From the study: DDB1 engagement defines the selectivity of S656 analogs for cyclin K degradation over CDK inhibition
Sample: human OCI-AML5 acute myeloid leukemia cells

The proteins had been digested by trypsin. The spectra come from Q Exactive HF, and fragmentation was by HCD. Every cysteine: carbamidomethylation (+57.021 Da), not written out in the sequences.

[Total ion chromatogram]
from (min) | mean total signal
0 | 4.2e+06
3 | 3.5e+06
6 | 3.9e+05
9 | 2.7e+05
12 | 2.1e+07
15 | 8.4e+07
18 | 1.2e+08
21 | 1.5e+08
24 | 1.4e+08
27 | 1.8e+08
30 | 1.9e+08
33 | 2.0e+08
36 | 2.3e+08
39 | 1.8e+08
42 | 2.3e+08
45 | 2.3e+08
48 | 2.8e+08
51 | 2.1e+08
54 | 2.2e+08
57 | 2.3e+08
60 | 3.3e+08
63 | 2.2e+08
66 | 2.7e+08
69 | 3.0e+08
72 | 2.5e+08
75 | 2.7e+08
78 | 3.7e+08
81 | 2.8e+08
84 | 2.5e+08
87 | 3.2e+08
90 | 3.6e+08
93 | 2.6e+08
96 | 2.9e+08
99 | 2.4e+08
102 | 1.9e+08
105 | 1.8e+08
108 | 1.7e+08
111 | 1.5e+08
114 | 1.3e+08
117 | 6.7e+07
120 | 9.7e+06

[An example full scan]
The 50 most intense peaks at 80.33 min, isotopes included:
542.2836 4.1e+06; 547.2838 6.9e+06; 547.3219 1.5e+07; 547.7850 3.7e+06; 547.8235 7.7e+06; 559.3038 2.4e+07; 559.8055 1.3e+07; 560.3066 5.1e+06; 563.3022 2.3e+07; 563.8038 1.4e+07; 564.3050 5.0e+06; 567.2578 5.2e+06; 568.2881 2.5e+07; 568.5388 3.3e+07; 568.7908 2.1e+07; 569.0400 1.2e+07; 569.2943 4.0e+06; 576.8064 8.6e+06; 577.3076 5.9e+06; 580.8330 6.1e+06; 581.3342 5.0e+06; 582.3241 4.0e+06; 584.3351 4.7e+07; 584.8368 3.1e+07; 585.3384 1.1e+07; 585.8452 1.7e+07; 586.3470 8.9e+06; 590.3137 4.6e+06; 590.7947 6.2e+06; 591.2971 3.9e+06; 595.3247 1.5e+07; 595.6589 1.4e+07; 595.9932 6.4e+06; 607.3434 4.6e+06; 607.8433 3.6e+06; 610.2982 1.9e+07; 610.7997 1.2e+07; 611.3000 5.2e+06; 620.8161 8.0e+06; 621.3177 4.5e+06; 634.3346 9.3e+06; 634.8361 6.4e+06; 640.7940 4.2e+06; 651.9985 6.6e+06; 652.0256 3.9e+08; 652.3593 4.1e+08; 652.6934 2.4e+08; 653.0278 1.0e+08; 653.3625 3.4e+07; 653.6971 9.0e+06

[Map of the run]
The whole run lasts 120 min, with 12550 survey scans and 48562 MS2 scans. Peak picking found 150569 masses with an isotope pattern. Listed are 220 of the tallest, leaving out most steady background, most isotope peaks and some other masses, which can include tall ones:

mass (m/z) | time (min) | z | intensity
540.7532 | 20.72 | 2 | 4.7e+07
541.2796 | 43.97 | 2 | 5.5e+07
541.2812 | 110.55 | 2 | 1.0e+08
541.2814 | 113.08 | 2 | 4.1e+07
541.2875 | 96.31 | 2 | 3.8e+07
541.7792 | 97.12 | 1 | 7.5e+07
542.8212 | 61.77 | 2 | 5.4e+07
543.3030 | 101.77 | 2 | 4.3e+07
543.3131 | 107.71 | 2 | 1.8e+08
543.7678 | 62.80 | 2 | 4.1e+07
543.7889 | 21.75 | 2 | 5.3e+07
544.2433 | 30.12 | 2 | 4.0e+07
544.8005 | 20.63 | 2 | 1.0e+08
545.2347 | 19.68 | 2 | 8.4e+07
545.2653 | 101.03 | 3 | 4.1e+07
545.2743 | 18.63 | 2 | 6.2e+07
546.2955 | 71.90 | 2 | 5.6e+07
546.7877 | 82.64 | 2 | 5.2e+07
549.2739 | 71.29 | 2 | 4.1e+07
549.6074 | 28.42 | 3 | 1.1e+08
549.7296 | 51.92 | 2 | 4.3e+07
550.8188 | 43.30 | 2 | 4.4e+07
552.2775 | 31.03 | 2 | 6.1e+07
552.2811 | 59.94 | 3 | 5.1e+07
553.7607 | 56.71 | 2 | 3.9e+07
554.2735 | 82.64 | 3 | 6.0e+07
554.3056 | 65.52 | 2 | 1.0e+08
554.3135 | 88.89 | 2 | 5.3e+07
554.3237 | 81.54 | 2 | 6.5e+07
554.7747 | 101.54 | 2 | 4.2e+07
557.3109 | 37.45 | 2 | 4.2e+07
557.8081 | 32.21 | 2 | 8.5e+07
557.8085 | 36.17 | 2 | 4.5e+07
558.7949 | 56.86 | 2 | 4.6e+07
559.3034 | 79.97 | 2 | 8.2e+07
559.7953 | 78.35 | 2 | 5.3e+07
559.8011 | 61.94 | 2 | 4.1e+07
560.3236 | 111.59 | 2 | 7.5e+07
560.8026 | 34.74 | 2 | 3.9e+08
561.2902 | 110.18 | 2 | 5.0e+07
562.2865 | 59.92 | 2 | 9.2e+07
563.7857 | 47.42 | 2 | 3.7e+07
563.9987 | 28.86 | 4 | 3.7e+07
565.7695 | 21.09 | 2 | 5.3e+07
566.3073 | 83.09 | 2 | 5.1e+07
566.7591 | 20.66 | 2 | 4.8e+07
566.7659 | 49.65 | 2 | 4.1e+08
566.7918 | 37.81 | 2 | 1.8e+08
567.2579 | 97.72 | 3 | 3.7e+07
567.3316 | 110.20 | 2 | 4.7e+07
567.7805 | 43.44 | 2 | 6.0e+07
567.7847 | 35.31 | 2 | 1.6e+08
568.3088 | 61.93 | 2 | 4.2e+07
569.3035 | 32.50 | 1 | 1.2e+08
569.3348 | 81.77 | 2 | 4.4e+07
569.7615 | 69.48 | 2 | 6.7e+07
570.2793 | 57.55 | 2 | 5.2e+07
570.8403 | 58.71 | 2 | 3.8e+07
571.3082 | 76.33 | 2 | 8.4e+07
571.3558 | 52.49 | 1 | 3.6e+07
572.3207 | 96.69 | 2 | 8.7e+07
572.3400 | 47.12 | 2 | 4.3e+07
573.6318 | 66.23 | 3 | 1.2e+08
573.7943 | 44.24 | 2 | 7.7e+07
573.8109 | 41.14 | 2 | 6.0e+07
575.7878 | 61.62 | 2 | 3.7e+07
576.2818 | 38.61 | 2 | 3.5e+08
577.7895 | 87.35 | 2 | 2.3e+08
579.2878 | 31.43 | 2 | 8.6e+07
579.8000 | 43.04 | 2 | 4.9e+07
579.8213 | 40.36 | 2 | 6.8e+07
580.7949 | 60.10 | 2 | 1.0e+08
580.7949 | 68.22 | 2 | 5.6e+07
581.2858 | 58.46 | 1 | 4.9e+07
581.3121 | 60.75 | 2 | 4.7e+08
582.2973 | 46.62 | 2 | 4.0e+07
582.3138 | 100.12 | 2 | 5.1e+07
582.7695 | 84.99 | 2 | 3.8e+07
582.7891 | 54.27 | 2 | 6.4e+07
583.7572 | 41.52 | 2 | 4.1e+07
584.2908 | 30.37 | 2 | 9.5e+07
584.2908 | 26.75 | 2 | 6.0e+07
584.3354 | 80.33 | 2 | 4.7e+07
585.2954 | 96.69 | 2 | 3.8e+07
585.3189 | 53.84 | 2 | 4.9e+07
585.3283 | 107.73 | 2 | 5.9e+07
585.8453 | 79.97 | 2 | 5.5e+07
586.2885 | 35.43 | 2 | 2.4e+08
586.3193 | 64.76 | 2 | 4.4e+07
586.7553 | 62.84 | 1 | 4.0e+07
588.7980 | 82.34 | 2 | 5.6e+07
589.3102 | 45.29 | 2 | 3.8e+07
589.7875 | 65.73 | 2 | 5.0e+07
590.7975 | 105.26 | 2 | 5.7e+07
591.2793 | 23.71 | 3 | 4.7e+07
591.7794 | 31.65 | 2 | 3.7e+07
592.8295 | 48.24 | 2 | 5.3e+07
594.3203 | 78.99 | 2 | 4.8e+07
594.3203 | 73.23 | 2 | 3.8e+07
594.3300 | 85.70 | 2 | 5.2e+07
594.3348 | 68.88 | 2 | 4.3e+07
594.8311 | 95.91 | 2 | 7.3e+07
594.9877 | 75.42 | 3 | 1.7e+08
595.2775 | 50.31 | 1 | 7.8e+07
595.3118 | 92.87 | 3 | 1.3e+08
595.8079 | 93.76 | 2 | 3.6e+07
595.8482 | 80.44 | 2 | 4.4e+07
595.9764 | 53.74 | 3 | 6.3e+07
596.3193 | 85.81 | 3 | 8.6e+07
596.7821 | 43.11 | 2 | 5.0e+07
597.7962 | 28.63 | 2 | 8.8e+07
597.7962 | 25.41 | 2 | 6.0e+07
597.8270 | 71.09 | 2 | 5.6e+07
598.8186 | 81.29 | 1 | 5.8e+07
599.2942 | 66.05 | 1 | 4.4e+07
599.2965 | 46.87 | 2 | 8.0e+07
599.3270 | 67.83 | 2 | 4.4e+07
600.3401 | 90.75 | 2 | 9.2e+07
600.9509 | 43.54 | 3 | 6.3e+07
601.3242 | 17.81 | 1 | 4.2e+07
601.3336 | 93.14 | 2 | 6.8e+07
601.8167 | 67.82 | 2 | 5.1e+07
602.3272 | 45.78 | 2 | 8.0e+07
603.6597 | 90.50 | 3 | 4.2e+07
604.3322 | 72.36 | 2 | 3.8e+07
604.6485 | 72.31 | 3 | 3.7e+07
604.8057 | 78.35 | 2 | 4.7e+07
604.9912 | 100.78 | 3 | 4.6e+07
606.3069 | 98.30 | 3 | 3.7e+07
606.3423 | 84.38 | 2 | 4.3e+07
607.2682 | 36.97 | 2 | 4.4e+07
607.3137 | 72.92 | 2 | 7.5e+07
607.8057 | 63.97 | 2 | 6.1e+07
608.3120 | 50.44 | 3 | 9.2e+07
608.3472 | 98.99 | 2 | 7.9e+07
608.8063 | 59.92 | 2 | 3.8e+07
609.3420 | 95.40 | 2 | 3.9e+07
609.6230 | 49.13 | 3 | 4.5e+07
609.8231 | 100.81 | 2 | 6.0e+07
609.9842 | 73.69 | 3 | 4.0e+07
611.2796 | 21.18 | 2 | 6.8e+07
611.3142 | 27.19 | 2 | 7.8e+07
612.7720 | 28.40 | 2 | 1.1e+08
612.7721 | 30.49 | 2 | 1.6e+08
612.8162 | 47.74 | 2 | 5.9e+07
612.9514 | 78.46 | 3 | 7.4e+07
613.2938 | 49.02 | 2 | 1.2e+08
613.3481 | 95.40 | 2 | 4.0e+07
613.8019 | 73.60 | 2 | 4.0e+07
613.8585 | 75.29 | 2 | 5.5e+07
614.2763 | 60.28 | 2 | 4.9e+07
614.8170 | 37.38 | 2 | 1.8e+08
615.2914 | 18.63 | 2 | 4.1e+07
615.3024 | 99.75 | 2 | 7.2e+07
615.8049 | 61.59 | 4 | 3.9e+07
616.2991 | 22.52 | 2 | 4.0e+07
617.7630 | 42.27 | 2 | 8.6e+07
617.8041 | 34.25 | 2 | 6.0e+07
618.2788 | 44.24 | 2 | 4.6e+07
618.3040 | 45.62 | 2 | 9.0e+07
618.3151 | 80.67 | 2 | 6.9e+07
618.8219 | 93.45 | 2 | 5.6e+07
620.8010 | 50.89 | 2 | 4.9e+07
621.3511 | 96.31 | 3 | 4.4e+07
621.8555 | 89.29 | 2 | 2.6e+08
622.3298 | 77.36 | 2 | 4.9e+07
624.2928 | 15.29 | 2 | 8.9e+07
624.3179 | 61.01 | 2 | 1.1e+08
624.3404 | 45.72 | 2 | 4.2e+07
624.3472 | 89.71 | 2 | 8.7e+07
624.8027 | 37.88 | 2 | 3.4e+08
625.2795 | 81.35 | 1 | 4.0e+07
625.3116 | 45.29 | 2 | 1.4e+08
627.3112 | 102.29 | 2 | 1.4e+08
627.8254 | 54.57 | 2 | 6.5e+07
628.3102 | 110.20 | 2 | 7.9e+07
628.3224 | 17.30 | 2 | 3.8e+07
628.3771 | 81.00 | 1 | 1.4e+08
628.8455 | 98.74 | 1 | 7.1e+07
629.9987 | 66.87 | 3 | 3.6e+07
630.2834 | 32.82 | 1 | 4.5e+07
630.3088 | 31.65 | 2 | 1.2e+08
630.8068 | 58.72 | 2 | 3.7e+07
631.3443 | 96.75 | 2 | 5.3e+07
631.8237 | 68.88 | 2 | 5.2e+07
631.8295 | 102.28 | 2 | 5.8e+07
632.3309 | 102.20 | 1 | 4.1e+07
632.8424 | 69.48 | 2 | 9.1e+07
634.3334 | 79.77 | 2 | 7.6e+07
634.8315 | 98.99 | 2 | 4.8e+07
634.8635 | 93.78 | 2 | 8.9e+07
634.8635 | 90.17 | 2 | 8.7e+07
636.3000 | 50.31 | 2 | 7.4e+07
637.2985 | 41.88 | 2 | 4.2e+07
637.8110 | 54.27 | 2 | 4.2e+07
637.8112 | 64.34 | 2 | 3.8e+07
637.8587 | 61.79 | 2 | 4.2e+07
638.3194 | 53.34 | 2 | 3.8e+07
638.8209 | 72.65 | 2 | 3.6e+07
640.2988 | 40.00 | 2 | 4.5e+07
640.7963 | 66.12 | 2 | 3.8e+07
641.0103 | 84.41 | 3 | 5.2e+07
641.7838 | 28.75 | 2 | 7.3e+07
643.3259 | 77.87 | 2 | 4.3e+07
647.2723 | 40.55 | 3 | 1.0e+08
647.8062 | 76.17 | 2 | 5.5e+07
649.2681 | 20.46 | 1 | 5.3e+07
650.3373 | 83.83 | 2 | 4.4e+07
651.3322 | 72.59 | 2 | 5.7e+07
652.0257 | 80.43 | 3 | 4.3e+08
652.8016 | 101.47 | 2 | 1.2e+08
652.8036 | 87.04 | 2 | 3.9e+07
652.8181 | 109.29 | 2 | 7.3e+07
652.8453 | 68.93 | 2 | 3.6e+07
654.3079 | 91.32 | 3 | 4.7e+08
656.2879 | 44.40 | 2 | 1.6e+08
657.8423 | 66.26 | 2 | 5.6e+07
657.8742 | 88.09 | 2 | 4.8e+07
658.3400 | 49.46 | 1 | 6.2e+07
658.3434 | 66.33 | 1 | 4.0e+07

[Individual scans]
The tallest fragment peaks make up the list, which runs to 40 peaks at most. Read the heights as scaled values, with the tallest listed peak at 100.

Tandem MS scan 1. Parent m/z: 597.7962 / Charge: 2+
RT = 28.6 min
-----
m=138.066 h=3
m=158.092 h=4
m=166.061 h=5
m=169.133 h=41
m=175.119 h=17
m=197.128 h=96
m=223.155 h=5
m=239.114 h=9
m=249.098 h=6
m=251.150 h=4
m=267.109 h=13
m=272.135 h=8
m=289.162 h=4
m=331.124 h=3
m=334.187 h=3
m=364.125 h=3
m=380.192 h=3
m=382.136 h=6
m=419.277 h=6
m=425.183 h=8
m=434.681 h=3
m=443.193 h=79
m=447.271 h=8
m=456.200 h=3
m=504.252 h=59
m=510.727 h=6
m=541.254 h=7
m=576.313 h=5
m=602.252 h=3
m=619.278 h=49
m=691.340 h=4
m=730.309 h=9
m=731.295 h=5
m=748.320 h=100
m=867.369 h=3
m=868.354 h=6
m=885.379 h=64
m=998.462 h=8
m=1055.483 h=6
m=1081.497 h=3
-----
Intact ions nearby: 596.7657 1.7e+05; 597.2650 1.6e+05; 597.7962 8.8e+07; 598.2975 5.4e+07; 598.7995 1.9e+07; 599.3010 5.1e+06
Plausible peptides:
  (+26.02)-LGIHEDSQNR, moderate, 80%
Ion assignments: y1-NH3 158.092 | a2 169.133 | y1 175.119 | b2 197.128 | int IH-CO 223.155 | int HE-CO 239.114 | int HE-H2O 249.098 | int IH 251.150 | int HE 267.109 | y2-NH3 272.135 | y2 289.162 | int DSQ 331.124 | int HED-H2O 364.125 | int IHE 380.192 | int HED 382.136 | a4 419.277 | y7-NH3++ 434.681 | y7++ 443.193 | b4 447.271 | y4 504.252 | b5 576.313 | y5-NH3 602.252 | y5 619.278 | b6 691.340 | y6-H2O 730.309 | y6-NH3 731.295 | y6 748.320 | y7-H2O 867.369 | y7-NH3 868.354 | y7 885.379 | y8 998.462 | y9 1055.483

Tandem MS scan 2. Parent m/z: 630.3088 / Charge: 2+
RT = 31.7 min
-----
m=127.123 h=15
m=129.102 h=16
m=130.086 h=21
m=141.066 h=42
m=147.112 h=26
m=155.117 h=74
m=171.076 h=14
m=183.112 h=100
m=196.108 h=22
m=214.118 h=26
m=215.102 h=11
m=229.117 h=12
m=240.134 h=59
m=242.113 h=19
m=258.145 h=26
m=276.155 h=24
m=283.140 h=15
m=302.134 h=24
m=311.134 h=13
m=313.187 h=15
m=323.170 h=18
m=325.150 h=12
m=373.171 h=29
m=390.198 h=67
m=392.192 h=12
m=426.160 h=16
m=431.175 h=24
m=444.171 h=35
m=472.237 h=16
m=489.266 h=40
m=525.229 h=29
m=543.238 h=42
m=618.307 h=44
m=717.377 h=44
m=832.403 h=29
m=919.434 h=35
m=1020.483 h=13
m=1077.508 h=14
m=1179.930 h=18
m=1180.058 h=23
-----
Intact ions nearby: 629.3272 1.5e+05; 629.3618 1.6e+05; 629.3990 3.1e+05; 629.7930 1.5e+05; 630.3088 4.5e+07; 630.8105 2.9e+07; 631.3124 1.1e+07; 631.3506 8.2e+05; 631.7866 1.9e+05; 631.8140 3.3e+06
Plausible peptides:
  (+26.02)-VGGTSDVEVNEK, high, 90%
Ion assignments: y1-H2O 129.102 | y1-NH3 130.086 | y1 147.112 | a2 155.117 | b2 183.112 | int VN 214.118 | int DV 215.102 | int VE 229.117 | b3 240.134 | y2-H2O 258.145 | y2 276.155 | int SDV 302.134 | b4-H2O 323.170 | y3-NH3 373.171 | y3 390.198 | int SDVE 431.175 | y4-NH3 472.237 | y4 489.266 | b6-H2O 525.229 | b6 543.238 | y5 618.307 | y6 717.377 | y7 832.403 | y8 919.434 | y9 1020.483 | y10 1077.508

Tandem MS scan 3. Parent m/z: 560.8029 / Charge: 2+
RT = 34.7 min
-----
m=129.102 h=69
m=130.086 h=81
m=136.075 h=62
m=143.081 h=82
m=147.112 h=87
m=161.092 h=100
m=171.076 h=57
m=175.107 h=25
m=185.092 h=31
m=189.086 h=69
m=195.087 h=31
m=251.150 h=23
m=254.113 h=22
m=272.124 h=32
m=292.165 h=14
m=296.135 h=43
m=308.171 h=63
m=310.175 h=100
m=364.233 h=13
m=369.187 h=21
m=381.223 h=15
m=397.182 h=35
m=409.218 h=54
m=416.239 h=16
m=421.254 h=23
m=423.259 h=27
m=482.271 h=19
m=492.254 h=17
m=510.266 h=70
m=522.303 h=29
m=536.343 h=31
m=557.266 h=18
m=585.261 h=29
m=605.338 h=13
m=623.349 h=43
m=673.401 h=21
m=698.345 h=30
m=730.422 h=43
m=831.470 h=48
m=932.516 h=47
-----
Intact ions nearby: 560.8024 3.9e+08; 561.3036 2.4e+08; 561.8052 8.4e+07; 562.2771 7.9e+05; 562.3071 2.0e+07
Plausible peptides:
  STTTGHLIYK, very high, 99%
Ion assignments: y1-H2O 129.102 | y1-NH3 130.086 | imm. Y 136.075 | y1 147.112 | a2 161.092 | b2-H2O 171.076 | b2 189.086 | int GH 195.087 | int HL 251.150 | b3-H2O 272.124 | y2-H2O 292.165 | int TGH 296.135 | int GHL 308.171 | y2 310.175 | int HLI 364.233 | int TTGH 397.182 | int TGHL 409.218 | y7++ 416.239 | int GHLI 421.254 | y3 423.259 | y4 536.343 | a6 557.266 | b6 585.261 | y5 673.401 | b7 698.345 | y6 730.422 | y7 831.470 | y8 932.516

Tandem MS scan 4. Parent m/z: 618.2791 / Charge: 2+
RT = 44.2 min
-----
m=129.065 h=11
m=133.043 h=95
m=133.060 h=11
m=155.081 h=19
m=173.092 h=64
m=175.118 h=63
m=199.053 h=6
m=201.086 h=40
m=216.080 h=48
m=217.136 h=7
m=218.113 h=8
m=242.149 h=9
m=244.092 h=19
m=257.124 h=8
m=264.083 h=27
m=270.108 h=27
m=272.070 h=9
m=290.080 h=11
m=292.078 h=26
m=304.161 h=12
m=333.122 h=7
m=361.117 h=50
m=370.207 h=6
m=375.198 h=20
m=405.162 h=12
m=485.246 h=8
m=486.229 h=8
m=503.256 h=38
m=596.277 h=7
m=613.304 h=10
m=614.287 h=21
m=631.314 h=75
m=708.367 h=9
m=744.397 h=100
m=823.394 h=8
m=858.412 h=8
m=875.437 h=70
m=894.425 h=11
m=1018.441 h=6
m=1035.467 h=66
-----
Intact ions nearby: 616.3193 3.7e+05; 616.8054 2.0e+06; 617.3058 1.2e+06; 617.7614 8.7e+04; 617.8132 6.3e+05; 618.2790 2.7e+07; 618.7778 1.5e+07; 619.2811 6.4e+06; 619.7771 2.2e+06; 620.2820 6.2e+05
Plausible peptides:
  AECMLQQAER, very high, 99%
Ion assignments: imm. C(cam) 133.043 | a2 173.092 | y1 175.118 | b2 201.086 | int LQ 242.149 | int QQ 257.124 | int CM-CO 264.083 | int EC-H2O 272.070 | int EC 290.080 | int CM 292.078 | y2 304.161 | a3 333.122 | b3 361.117 | int LQQ 370.207 | y3 375.198 | int CML 405.162 | y4-H2O 485.246 | y4-NH3 486.229 | y4 503.256 | y5-H2O 613.304 | y5-NH3 614.287 | y5 631.314 | y6 744.397 | y7-NH3 858.412 | y7 875.437 | y8-NH3 1018.441 | y8 1035.467

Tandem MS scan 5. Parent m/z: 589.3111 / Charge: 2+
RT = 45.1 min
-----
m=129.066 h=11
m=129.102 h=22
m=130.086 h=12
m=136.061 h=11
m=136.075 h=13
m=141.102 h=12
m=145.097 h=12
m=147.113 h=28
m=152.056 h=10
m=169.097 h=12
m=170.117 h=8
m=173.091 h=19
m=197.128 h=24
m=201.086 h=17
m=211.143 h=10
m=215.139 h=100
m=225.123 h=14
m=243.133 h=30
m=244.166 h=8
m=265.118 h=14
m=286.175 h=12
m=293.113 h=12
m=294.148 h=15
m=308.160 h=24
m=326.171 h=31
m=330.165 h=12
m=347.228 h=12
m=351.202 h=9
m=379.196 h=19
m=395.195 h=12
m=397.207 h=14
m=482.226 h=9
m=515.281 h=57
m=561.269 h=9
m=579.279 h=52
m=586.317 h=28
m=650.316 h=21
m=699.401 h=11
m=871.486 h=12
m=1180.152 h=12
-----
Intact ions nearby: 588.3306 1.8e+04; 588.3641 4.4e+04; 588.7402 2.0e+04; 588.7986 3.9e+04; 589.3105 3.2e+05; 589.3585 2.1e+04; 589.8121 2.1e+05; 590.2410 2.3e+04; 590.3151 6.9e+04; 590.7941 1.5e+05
Plausible peptides:
  EITALAPSTM(+15.99)K, very high, 99%
Ion assignments: y1-H2O 129.102 | y1-NH3 130.086 | int AP-CO 141.102 | int TA-CO 145.097 | y1 147.113 | int AP 169.097 | int TA 173.091 | a2 215.139 | b2-H2O 225.123 | b2 243.133 | int ITA 286.175 | y2 294.148 | b3-H2O 326.171 | y3 395.195 | b4-H2O 397.207 | y4 482.226 | y5-CH4SO 515.281 | y5-H2O 561.269 | y5 579.279 | y6-CH4SO 586.317 | y6 650.316 | y7-CH4SO 699.401 | y9-CH4SO 871.486

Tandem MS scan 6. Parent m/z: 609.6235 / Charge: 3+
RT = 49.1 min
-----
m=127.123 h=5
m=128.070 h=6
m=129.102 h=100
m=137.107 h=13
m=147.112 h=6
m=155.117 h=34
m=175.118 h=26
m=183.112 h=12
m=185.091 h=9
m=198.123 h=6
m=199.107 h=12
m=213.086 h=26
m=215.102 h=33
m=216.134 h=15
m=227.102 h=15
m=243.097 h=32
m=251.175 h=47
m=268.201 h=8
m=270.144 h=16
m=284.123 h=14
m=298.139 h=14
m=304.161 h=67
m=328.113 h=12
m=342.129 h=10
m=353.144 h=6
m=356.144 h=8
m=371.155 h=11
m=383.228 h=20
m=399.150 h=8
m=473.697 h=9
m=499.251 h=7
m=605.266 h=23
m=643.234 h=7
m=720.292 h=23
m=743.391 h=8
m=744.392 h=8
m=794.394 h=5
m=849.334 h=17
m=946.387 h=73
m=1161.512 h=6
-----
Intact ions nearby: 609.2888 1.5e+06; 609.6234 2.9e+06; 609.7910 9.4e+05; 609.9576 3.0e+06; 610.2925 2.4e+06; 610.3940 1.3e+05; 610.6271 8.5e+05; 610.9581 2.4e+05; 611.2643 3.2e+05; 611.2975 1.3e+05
Plausible peptides:
  (+26.02)-IKDPDASKPEDWDER, high, 85%
Ion assignments: y1 175.118 | b3-H2O++ 183.112 | int DP-CO 185.091 | int SK-H2O 198.123 | int PE-CO 199.107 | int DP 213.086 | int SK 216.134 | int PE 227.102 | b2-NH3 251.175 | b2 268.201 | int PDA 284.123 | y2 304.161 | int DPD 328.113 | int PED 342.129 | int PDAS 371.155 | b3 383.228 | int DPDA 399.150 | y7++ 473.697 | int PDASK 499.251 | y4 605.266 | int PEDWD 643.234 | y5 720.292 | y6 849.334 | y7 946.387 | y9 1161.512

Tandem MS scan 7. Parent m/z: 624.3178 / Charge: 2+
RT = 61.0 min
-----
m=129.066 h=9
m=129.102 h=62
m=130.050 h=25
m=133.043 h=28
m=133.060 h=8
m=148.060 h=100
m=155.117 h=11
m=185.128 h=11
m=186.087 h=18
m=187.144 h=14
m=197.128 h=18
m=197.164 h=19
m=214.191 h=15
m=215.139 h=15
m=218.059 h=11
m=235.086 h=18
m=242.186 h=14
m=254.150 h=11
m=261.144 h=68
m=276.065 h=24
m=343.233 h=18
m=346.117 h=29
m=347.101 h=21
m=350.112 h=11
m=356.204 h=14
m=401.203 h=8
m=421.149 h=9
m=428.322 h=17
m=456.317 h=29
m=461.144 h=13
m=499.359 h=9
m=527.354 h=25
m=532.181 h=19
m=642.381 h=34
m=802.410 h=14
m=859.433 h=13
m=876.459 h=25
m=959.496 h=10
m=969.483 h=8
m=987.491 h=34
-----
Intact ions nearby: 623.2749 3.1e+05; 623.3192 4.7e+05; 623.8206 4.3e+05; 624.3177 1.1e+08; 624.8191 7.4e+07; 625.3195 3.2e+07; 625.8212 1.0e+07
Plausible peptides:
  KITIADCGQLE, very high, 99%
Ion assignments: y1-H2O 130.050 | imm. C(cam) 133.043 | y1 148.060 | int IA 185.128 | int GQ 186.087 | int IT-CO 187.144 | int IT-H2O 197.128 | a2 214.191 | int IT 215.139 | int CG 218.059 | b2 242.186 | y2 261.144 | int DC 276.065 | b3 343.233 | int CGQ 346.117 | int ADC 347.101 | int TIAD 401.203 | a4 428.322 | b4 456.317 | int DCGQ 461.144 | a5 499.359 | b5 527.354 | b6 642.381 | b7 802.410 | b8 859.433 | a9 959.496 | b9-H2O 969.483 | b9 987.491

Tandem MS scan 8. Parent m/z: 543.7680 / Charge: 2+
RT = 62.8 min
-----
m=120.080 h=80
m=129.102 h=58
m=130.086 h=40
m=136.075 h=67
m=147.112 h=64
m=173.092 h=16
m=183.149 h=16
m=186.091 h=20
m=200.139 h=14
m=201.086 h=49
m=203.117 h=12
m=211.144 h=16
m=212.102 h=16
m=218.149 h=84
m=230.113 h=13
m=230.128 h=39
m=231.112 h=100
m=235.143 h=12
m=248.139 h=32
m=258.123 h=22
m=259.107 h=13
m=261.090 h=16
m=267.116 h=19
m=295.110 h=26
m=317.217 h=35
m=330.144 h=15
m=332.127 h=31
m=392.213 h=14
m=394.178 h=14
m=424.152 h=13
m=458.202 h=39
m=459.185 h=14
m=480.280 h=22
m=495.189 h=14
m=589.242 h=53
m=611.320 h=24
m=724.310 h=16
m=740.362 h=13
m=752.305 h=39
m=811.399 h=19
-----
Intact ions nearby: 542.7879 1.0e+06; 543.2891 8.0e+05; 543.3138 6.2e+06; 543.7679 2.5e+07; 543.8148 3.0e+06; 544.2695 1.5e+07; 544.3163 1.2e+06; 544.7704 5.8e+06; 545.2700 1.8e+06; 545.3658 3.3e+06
Plausible peptides:
  QFAEMYVAK, very high, 99%
Ion assignments: imm. F 120.080 | y1-H2O 129.102 | y1-NH3 130.086 | imm. Y 136.075 | y1 147.112 | int AE-CO 173.092 | y2-H2O 200.139 | int AE 201.086 | y2 218.149 | a2 248.139 | b2-H2O 258.123 | b2-NH3 259.107 | int EM 261.090 | int MY-CO 267.116 | int MY 295.110 | y3 317.217 | b3-NH3 330.144 | int AEM 332.127 | int MYV 394.178 | int EMY 424.152 | b4-H2O 458.202 | b4-NH3 459.185 | y4 480.280 | int AEMY 495.189 | b5-H2O 589.242 | y5 611.320 | y6 740.362 | b6-H2O 752.305 | y7 811.399

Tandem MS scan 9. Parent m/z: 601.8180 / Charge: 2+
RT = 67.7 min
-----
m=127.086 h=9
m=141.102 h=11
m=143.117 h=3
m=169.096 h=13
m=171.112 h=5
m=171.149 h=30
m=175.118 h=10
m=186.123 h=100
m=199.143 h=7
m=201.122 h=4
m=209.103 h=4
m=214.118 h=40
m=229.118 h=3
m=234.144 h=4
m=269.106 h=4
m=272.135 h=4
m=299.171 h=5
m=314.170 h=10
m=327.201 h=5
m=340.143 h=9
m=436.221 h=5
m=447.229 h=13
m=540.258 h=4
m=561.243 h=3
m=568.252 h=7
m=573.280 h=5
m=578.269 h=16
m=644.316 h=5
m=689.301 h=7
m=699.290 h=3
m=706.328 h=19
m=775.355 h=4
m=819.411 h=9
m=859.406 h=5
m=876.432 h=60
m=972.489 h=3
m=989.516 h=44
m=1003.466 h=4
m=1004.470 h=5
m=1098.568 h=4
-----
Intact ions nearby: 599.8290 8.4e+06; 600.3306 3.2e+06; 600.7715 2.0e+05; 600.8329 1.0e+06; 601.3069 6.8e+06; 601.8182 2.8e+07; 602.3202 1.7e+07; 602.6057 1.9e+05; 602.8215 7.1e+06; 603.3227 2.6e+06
Plausible peptides:
  NVIGLQMGTNR, very high, 99%
Ion assignments: int IG-CO 143.117 | int IG 171.112 | y1 175.118 | a2 186.123 | b2 214.118 | y2-NH3 272.135 | int GLQ 299.171 | b3 327.201 | y4 447.229 | y5-NH3 561.243 | y5 578.269 | y6-NH3 689.301 | y6 706.328 | y7 819.411 | y8-NH3 859.406 | y8 876.432 | y9-NH3 972.489 | y9 989.516
Likely co-fragmented peptide: VVDLMAHMASK (2+, m/z 601.31): b2 199.143 | y2 234.144 | b3 314.170 | y4 436.221 | y5 573.280 | y6 644.316 | y7 775.355 | y9 1003.466

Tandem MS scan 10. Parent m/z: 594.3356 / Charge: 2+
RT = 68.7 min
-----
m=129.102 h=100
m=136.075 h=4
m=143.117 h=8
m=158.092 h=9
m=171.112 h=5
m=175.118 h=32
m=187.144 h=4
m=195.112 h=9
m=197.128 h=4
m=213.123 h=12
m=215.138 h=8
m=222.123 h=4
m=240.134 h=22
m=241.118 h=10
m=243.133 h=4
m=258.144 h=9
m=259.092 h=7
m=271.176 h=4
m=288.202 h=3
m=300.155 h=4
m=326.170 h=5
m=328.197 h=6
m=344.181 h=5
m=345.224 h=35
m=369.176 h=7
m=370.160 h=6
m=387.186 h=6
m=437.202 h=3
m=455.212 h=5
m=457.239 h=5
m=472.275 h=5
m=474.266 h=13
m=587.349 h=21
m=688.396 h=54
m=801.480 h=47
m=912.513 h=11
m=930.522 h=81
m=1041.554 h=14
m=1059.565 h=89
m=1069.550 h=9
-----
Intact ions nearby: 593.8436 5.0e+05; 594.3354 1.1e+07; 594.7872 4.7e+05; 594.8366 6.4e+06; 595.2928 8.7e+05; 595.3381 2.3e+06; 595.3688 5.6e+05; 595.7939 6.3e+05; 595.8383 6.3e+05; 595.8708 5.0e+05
Plausible peptides:
  KEELTLEGIR, very high, 99%
Ion assignments: int GI-CO 143.117 | y1-NH3 158.092 | int GI 171.112 | y1 175.118 | int LT-CO 187.144 | int LT-H2O 197.128 | int LT 215.138 | b2-H2O 240.134 | b2-NH3 241.118 | int EL 243.133 | b2 258.144 | int EE 259.092 | y2-NH3 271.176 | y2 288.202 | int LEG 300.155 | int ELT-H2O 326.170 | y3-NH3 328.197 | int ELT 344.181 | y3 345.224 | b3-H2O 369.176 | b3-NH3 370.160 | b3 387.186 | y4-NH3 457.239 | y4 474.266 | y5 587.349 | y6 688.396 | y7 801.480 | y8-H2O 912.513 | y8 930.522 | y9-H2O 1041.554 | y9 1059.565

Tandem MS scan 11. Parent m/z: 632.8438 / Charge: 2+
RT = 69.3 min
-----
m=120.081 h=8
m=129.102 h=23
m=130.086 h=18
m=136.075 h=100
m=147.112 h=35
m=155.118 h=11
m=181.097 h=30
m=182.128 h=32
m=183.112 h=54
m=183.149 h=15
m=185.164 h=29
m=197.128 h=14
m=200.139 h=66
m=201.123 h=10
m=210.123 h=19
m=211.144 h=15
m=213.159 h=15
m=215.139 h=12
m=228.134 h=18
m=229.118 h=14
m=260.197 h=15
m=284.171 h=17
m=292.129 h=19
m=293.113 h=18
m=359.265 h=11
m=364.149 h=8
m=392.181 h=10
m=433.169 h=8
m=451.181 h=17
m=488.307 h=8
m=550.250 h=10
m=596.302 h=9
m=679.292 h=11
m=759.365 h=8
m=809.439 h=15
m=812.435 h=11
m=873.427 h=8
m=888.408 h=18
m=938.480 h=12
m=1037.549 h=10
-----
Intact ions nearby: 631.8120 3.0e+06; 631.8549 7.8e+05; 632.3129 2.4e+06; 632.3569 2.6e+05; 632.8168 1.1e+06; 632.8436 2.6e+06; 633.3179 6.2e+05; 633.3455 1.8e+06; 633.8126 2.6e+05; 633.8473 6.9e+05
Plausible peptides:
  QVVESAYEVIK, very high, 99%
Ion assignments: y1-H2O 129.102 | y1-NH3 130.086 | imm. Y 136.075 | y1 147.112 | int VI-CO 185.164 | a2 200.139 | int VE-CO 201.123 | b2-H2O 210.123 | int VI 213.159 | b2 228.134 | int VE 229.118 | y2 260.197 | int YE 293.113 | y3 359.265 | int AYE 364.149 | int YEV 392.181 | int ESAY 451.181 | y4 488.307 | b6-H2O 596.302 | b7-H2O 759.365 | y7 809.439 | b8-H2O 888.408 | y8 938.480 | y9 1037.549

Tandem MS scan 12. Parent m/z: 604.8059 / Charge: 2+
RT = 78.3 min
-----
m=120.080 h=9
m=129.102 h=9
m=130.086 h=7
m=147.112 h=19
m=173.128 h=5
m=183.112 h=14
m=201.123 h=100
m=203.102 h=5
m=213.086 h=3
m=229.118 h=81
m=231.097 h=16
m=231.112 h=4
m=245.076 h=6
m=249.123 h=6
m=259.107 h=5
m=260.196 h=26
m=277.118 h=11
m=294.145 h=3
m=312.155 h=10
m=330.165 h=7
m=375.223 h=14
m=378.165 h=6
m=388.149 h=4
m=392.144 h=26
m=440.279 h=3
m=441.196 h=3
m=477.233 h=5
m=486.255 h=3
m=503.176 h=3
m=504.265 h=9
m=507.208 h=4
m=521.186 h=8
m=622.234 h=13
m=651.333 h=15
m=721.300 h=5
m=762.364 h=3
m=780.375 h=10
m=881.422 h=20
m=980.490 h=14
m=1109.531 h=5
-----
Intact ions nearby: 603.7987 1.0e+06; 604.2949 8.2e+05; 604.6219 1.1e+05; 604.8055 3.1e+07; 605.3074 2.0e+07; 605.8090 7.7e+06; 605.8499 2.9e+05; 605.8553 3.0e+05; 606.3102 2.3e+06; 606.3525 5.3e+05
Plausible peptides:
  VEVTEFEDIK, very high, 99%
Ion assignments: imm. F 120.080 | y1-H2O 129.102 | y1-NH3 130.086 | y1 147.112 | a2 201.123 | int TE-CO 203.102 | int TE-H2O 213.086 | b2 229.118 | int TE 231.097 | int ED 245.076 | int EF-CO 249.123 | int EF-H2O 259.107 | y2 260.196 | int EF 277.118 | int EVT-H2O 312.155 | int EVT 330.165 | y3 375.223 | int TEF 378.165 | int FED 392.144 | int VTEF 477.233 | y4-H2O 486.255 | y4 504.265 | int TEFE 507.208 | int EFED 521.186 | y5 651.333 | y6-H2O 762.364 | y6 780.375 | y7 881.422 | y8 980.490 | y9 1109.531

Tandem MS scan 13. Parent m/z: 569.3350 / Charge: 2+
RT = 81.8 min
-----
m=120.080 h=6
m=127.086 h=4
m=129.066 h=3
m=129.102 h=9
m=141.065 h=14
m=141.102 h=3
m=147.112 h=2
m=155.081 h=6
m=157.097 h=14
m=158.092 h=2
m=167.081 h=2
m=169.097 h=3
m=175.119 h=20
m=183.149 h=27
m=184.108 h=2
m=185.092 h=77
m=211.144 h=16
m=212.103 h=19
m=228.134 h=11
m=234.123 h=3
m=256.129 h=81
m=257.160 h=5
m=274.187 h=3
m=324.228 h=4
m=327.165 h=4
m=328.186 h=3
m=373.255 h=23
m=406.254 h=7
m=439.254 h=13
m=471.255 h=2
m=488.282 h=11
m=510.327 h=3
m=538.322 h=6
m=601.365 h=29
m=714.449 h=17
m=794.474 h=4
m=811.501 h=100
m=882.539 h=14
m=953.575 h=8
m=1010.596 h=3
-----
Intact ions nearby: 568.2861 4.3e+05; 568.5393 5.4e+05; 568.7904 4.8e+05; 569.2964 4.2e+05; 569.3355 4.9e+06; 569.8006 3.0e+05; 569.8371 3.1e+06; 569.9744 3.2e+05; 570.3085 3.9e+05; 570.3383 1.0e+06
Plausible peptides:
  (+26.02)-TGAAPIIDVVR, high, 90%
Ion assignments: int GA 129.066 | int AP-CO 141.102 | a2 157.097 | y1-NH3 158.092 | b2-H2O 167.081 | int AP 169.097 | y1 175.119 | int PI-CO 183.149 | b2 185.092 | int PI 211.144 | a3 228.134 | b3 256.129 | y2-NH3 257.160 | y2 274.187 | int PII 324.228 | b4 327.165 | int IDV 328.186 | y3 373.255 | y7++ 406.254 | int PIID 439.254 | y4-NH3 471.255 | y4 488.282 | int PIIDV 538.322 | y5 601.365 | y6 714.449 | y7-NH3 794.474 | y7 811.501 | y8 882.539 | y9 953.575 | y10 1010.596

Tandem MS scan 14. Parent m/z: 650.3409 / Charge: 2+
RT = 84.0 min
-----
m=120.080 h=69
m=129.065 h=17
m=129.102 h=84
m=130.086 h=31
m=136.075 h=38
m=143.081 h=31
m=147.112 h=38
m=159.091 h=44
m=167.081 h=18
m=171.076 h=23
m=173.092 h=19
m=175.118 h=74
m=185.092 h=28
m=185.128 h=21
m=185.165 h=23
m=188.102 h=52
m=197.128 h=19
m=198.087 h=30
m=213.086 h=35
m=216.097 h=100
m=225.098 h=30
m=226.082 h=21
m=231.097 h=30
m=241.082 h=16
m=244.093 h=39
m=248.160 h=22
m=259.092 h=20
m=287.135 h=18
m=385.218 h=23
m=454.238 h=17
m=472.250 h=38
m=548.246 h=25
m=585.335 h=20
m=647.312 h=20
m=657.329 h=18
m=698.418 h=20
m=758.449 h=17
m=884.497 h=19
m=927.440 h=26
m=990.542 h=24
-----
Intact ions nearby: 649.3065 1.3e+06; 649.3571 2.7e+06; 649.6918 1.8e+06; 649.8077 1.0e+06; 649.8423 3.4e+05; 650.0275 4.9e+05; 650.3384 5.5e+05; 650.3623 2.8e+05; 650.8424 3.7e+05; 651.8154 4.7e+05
Plausible peptides:
  NTAEWLLSHTK, very high, 99%
Ion assignments: y1-H2O 129.102 | y1-NH3 130.086 | y1 147.112 | imm. W 159.091 | a2 188.102 | b2-H2O 198.087 | b2 216.097 | y2 248.160 | b3 287.135 | y3 385.218 | y4-H2O 454.238 | y4 472.250 | y5 585.335 | y6 698.418 | y7 884.497

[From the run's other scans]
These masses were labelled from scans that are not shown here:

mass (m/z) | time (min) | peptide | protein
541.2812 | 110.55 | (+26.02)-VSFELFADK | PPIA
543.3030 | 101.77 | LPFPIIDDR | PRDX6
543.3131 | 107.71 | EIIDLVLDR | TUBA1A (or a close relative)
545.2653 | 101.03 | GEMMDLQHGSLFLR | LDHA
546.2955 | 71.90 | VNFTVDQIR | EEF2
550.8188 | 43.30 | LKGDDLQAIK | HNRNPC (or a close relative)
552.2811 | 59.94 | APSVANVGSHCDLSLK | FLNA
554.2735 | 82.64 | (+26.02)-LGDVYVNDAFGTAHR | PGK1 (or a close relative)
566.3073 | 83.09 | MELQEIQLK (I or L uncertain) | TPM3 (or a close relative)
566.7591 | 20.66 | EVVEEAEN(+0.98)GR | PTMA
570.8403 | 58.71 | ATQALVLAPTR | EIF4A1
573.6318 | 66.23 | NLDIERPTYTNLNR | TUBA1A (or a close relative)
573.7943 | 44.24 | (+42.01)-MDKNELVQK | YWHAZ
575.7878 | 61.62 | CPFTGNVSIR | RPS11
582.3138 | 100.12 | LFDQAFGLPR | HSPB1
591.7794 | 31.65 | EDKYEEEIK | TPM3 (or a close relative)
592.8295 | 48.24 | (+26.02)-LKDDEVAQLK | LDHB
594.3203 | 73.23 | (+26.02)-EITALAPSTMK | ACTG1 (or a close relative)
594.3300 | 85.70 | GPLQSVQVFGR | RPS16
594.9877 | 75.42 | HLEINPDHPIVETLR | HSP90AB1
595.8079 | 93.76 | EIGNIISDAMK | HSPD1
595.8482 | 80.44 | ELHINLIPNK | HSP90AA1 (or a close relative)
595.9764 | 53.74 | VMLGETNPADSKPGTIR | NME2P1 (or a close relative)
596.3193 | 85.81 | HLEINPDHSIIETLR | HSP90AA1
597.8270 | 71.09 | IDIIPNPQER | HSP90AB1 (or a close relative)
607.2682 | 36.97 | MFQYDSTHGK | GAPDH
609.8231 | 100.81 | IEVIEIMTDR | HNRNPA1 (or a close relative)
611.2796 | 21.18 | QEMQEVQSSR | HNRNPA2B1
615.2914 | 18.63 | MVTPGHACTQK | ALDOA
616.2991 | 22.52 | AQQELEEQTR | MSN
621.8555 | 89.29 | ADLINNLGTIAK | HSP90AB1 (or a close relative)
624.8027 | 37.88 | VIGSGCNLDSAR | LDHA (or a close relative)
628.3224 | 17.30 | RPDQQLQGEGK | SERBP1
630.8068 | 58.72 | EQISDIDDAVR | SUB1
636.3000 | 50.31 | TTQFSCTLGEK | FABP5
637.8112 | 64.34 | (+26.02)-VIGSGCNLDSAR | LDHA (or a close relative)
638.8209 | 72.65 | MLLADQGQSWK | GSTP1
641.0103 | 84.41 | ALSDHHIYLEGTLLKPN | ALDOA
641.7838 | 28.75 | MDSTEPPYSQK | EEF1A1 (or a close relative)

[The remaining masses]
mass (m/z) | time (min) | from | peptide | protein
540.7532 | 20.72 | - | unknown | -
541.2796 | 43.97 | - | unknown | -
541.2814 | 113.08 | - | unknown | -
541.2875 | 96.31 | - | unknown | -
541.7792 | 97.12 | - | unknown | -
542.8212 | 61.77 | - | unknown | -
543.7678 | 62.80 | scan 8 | QFAEMYVAK | EEF2
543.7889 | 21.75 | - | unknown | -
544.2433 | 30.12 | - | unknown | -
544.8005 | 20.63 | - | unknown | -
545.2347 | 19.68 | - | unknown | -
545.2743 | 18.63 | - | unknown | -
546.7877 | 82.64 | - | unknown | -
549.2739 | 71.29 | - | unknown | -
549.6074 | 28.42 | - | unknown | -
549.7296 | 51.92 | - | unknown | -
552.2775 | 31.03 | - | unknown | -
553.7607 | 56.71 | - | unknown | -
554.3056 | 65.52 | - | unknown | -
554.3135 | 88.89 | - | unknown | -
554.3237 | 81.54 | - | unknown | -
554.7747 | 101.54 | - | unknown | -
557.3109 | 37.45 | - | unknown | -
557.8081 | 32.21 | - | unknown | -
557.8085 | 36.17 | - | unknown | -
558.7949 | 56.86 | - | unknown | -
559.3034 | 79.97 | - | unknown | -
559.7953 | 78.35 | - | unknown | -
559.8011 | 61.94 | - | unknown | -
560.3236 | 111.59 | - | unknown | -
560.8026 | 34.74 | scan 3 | STTTGHLIYK | EEF1A1 (or a close relative)
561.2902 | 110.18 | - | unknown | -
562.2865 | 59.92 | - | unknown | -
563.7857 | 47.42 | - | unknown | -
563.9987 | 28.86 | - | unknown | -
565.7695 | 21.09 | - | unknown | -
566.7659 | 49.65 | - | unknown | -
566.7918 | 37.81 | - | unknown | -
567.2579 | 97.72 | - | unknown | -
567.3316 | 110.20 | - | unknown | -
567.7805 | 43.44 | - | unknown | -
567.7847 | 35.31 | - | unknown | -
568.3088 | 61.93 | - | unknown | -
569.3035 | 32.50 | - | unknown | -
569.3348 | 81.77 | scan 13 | (+26.02)-TGAAPIIDVVR | RPL27A
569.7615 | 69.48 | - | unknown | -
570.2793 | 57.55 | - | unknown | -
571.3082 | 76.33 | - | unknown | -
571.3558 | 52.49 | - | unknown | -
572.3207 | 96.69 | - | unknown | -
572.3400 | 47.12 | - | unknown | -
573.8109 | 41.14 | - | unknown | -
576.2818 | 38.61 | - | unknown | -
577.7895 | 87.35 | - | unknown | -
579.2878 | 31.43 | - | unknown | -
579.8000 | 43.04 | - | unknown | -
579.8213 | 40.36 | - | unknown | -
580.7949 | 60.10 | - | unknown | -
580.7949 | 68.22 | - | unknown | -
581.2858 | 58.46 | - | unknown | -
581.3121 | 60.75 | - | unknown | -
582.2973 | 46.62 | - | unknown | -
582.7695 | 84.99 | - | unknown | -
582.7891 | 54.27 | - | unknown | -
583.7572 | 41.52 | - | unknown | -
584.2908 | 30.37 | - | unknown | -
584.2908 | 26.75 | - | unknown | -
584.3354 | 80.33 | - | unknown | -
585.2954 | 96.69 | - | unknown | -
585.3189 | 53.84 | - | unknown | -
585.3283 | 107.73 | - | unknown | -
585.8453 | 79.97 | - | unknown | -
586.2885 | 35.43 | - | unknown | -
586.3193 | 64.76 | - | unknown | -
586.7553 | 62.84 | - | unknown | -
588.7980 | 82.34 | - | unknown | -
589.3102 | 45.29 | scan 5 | EITALAPSTM(+15.99)K | ACTG1 (or a close relative)
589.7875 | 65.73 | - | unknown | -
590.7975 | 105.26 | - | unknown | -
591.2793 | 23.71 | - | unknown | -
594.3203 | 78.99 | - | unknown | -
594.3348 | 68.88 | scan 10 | KEELTLEGIR | EIF4A1
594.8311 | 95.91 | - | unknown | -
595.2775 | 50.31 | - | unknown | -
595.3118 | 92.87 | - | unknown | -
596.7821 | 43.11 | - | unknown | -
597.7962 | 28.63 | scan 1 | (+26.02)-LGIHEDSQNR (uncertain) | HSP90AA1, if the peptide is right
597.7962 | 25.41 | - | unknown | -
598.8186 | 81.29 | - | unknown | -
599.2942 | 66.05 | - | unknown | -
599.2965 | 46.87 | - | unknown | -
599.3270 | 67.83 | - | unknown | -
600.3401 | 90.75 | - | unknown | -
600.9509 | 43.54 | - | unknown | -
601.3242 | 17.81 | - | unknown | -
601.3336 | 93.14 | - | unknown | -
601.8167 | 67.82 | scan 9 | NVIGLQMGTNR | TAGLN2
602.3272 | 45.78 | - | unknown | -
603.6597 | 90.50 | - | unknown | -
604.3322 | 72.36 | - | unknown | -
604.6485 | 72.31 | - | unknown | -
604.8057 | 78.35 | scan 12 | VEVTEFEDIK | SET (or a close relative)
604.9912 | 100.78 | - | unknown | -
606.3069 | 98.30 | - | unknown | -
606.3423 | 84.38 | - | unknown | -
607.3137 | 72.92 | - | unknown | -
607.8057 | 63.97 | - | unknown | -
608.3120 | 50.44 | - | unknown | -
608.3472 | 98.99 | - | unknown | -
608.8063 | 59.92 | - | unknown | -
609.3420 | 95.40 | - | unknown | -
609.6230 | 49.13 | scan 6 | (+26.02)-IKDPDASKPEDWDER | CALR
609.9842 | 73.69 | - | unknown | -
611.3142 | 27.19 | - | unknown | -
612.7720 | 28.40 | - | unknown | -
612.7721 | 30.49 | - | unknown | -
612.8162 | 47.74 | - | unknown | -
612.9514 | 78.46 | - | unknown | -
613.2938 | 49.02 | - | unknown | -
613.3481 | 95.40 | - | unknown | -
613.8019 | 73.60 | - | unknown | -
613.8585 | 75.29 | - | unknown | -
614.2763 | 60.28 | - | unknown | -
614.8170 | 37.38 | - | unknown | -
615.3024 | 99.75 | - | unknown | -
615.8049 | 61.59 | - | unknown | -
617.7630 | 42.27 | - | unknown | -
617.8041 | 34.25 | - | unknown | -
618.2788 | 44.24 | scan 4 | AECMLQQAER | LCP1
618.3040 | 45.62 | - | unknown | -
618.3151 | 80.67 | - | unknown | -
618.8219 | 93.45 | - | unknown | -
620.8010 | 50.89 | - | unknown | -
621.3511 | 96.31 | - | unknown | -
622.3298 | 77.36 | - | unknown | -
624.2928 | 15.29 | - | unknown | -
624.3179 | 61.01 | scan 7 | KITIADCGQLE | PPIA
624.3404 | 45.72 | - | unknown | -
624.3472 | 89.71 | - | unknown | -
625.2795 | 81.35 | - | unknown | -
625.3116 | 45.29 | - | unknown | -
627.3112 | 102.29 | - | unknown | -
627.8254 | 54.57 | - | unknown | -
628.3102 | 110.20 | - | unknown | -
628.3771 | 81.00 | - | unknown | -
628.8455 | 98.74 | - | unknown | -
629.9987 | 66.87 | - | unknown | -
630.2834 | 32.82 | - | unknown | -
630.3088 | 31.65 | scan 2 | (+26.02)-VGGTSDVEVNEK | HSPD1
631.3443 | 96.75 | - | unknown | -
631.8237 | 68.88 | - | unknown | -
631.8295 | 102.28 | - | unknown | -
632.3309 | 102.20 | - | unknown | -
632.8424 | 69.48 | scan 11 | QVVESAYEVIK | LDHA
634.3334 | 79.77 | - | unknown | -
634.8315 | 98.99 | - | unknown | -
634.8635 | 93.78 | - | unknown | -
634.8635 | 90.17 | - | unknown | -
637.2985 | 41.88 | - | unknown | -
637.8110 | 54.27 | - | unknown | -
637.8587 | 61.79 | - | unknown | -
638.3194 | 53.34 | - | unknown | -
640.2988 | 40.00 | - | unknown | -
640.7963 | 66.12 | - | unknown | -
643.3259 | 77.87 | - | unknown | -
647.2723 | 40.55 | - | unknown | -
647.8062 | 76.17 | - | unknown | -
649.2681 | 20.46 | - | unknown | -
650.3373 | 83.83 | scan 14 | NTAEWLLSHTK | PNP
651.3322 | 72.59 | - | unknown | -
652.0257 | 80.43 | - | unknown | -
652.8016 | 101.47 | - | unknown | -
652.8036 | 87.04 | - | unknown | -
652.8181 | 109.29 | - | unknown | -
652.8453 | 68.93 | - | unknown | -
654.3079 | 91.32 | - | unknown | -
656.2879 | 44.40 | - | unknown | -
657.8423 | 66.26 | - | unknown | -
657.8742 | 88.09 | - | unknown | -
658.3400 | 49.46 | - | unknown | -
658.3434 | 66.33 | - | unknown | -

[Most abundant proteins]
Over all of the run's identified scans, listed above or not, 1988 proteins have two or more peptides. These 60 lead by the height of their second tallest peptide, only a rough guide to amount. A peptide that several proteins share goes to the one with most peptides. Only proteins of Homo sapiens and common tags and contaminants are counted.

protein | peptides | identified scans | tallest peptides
Actin, cytoplasmic 2 (ACTG1, P63261) (or a close relative) | 19 | 120 | 4.6e+08 4.3e+08 3.2e+08
Heat shock protein HSP 90-beta (HSP90AB1, P08238) | 37 | 160 | 3.4e+08 2.6e+08 2.0e+08
Heat shock cognate 71 kDa protein (HSPA8, P11142) | 30 | 128 | 1.3e+08 1.2e+08 5.9e+07
Tubulin alpha-1A chain (TUBA1A, Q71U36) (or a close relative) | 15 | 89 | 1.8e+08 1.2e+08 2.4e+07
Peptidyl-prolyl cis-trans isomerase A (PPIA, P62937) | 10 | 75 | 1.1e+08 1.0e+08 1.0e+08
L-lactate dehydrogenase A chain (LDHA, P00338) | 15 | 114 | 3.4e+08 9.1e+07 4.3e+07
Heat shock protein HSP 90-alpha (HSP90AA1, P07900) | 17 | 104 | 8.8e+07 8.6e+07 8.4e+07
Elongation factor 1-alpha 1 (EEF1A1, P68104) (or a close relative) | 10 | 62 | 3.9e+08 7.3e+07 4.7e+07
Fructose-bisphosphate aldolase A (ALDOA, P04075) | 20 | 91 | 1.1e+08 6.1e+07 5.2e+07
Phosphoglycerate kinase 1 (PGK1, P00558) | 15 | 67 | 6.4e+07 6.0e+07 1.6e+07
Alpha-enolase (ENO1, P06733) | 9 | 59 | 9.3e+07 6.0e+07 6.0e+07
Heterogeneous nuclear ribonucleoproteins A2/B1 (HNRNPA2B1, P22626) | 12 | 40 | 6.8e+07 5.9e+07 3.4e+07
Elongation factor 2 (EEF2, P13639) | 24 | 97 | 7.6e+07 5.8e+07 5.6e+07
Peroxiredoxin-1 (PRDX1, Q06830) | 7 | 39 | 1.2e+08 5.8e+07 4.9e+07
Tubulin beta chain (TUBB, P07437) | 22 | 126 | 7.9e+07 5.5e+07 5.5e+07
Transgelin-2 (TAGLN2, P37802) | 10 | 36 | 5.1e+07 4.2e+07 1.4e+07
60 kDa heat shock protein, mitochondrial (HSPD1, P10809) | 10 | 49 | 1.2e+08 4.1e+07 3.6e+07
Isoform 2 of Tropomyosin alpha-3 chain (TPM3, P06753-2) | 15 | 57 | 5.1e+07 4.0e+07 3.7e+07
Triosephosphate isomerase (TPI1, P60174) | 13 | 28 | 4.0e+07 4.0e+07 9.1e+06
Plastin-2 (LCP1, P13796) | 19 | 70 | 4.6e+07 3.9e+07 2.1e+07
Eukaryotic initiation factor 4A-I (EIF4A1, P60842) | 14 | 66 | 4.3e+07 3.8e+07 2.9e+07
Nucleolin (NCL, P19338) | 8 | 24 | 4.2e+07 3.5e+07 7.8e+06
Heat shock protein beta-1 (HSPB1, P04792) | 10 | 45 | 5.1e+07 3.4e+07 2.7e+07
Large ribosomal subunit protein eL13 (RPL13, P26373) | 6 | 14 | 3.9e+07 3.4e+07 1.6e+07
Moesin (MSN, P26038) | 19 | 64 | 4.0e+07 3.3e+07 3.3e+07
L-lactate dehydrogenase B chain (LDHB, P07195) | 11 | 53 | 5.3e+07 3.3e+07 1.5e+07
14-3-3 protein zeta/delta (YWHAZ, P63104) | 7 | 28 | 7.7e+07 3.3e+07 3.1e+07
Heterogeneous nuclear ribonucleoprotein A1 (HNRNPA1, P09651) | 15 | 83 | 6.0e+07 3.2e+07 1.8e+07
Large ribosomal subunit protein uL22 (RPL17, P18621) | 9 | 34 | 3.6e+07 3.2e+07 1.1e+07
ATP synthase F(1) complex subunit beta, mitochondrial (ATP5F1B, P06576) | 10 | 72 | 3.4e+07 3.1e+07 2.7e+07
Rho GDP-dissociation inhibitor 2 (ARHGDIB, P52566) | 6 | 33 | 8.5e+07 3.0e+07 8.8e+06
SERPINE1 mRNA-binding protein 1 (SERBP1, Q8NC51) | 13 | 59 | 3.8e+07 2.8e+07 2.2e+07
Purine nucleoside phosphorylase (PNP, P00491) | 11 | 51 | 4.4e+07 2.8e+07 2.7e+07
Small ribosomal subunit protein eS6 (RPS6, P62753) | 6 | 18 | 3.4e+07 2.8e+07 3.5e+06
Histone H1.5 (H1-5, P16401) | 5 | 13 | 3.3e+07 2.8e+07 2.0e+06
Calreticulin (CALR, P27797) | 9 | 54 | 5.2e+07 2.7e+07 1.5e+07
Large ribosomal subunit protein uL15 (RPL27A, P46776) | 2 | 13 | 4.4e+07 2.6e+07
Peroxiredoxin-6 (PRDX6, P30041) | 7 | 28 | 4.3e+07 2.5e+07 8.2e+06
Glyceraldehyde-3-phosphate dehydrogenase (GAPDH, P04406) | 16 | 57 | 4.4e+07 2.4e+07 1.0e+07
T-complex protein 1 subunit theta (CCT8, P50990) | 24 | 84 | 2.7e+07 2.3e+07 1.9e+07
Small ribosomal subunit protein eS12 (RPS12, P25398) | 6 | 35 | 3.4e+07 2.3e+07 1.5e+07
Glutathione S-transferase P (GSTP1, P09211) | 6 | 22 | 3.6e+07 2.3e+07 1.3e+06
Large ribosomal subunit protein eL6 (RPL6, Q02878) | 7 | 17 | 3.0e+07 2.3e+07 8.6e+06
Large ribosomal subunit protein uL4 (RPL4, P36578) | 15 | 54 | 4.3e+07 2.2e+07 1.3e+07
Protein SET (SET, Q01105) | 5 | 15 | 4.7e+07 2.2e+07 3.7e+06
Large ribosomal subunit protein eL28 (RPL28, P46779) | 4 | 11 | 4.4e+07 2.2e+07 7.3e+06
ATP synthase F(1) complex subunit alpha, mitochondrial (ATP5F1A, P25705) | 12 | 37 | 3.4e+07 2.1e+07 1.9e+07
Small ribosomal subunit protein uS3 (RPS3, P23396) | 9 | 28 | 2.5e+07 2.1e+07 5.1e+06
GTP-binding nuclear protein Ran (RAN, P62826) | 6 | 25 | 3.3e+07 2.1e+07 1.7e+07
Large ribosomal subunit protein eL24 (RPL24, P83731) | 3 | 20 | 2.8e+07 2.1e+07 1.0e+07
Histone H1.4 (H1-4, P10412) | 4 | 19 | 3.6e+07 2.1e+07 2.1e+06
Heterogeneous nuclear ribonucleoprotein K (HNRNPK, P61978) | 12 | 63 | 2.0e+07 2.0e+07 1.3e+07
Large ribosomal subunit protein eL8 (RPL7A, P62424) | 9 | 39 | 2.8e+07 2.0e+07 9.1e+06
Small ribosomal subunit protein eS1 (RPS3A, P61247) | 5 | 14 | 5.8e+07 2.0e+07 7.6e+06
Putative nucleoside diphosphate kinase (NME2P1, O60361) (or a close relative) | 10 | 54 | 6.3e+07 1.9e+07 1.8e+07
Stress-70 protein, mitochondrial (HSPA9, P38646) | 13 | 53 | 2.0e+07 1.9e+07 1.7e+07
Small ribosomal subunit protein RACK1 (RACK1, P63244) | 9 | 27 | 2.2e+07 1.9e+07 1.8e+07
Large ribosomal subunit protein eL33 (RPL35A, P18077) | 2 | 6 | 2.6e+07 1.9e+07
Pyruvate kinase PKM (PKM, P14618) | 16 | 88 | 5.7e+07 1.8e+07 1.4e+07
Annexin A6 (ANXA6, P08133) | 23 | 63 | 2.6e+07 1.8e+07 1.5e+07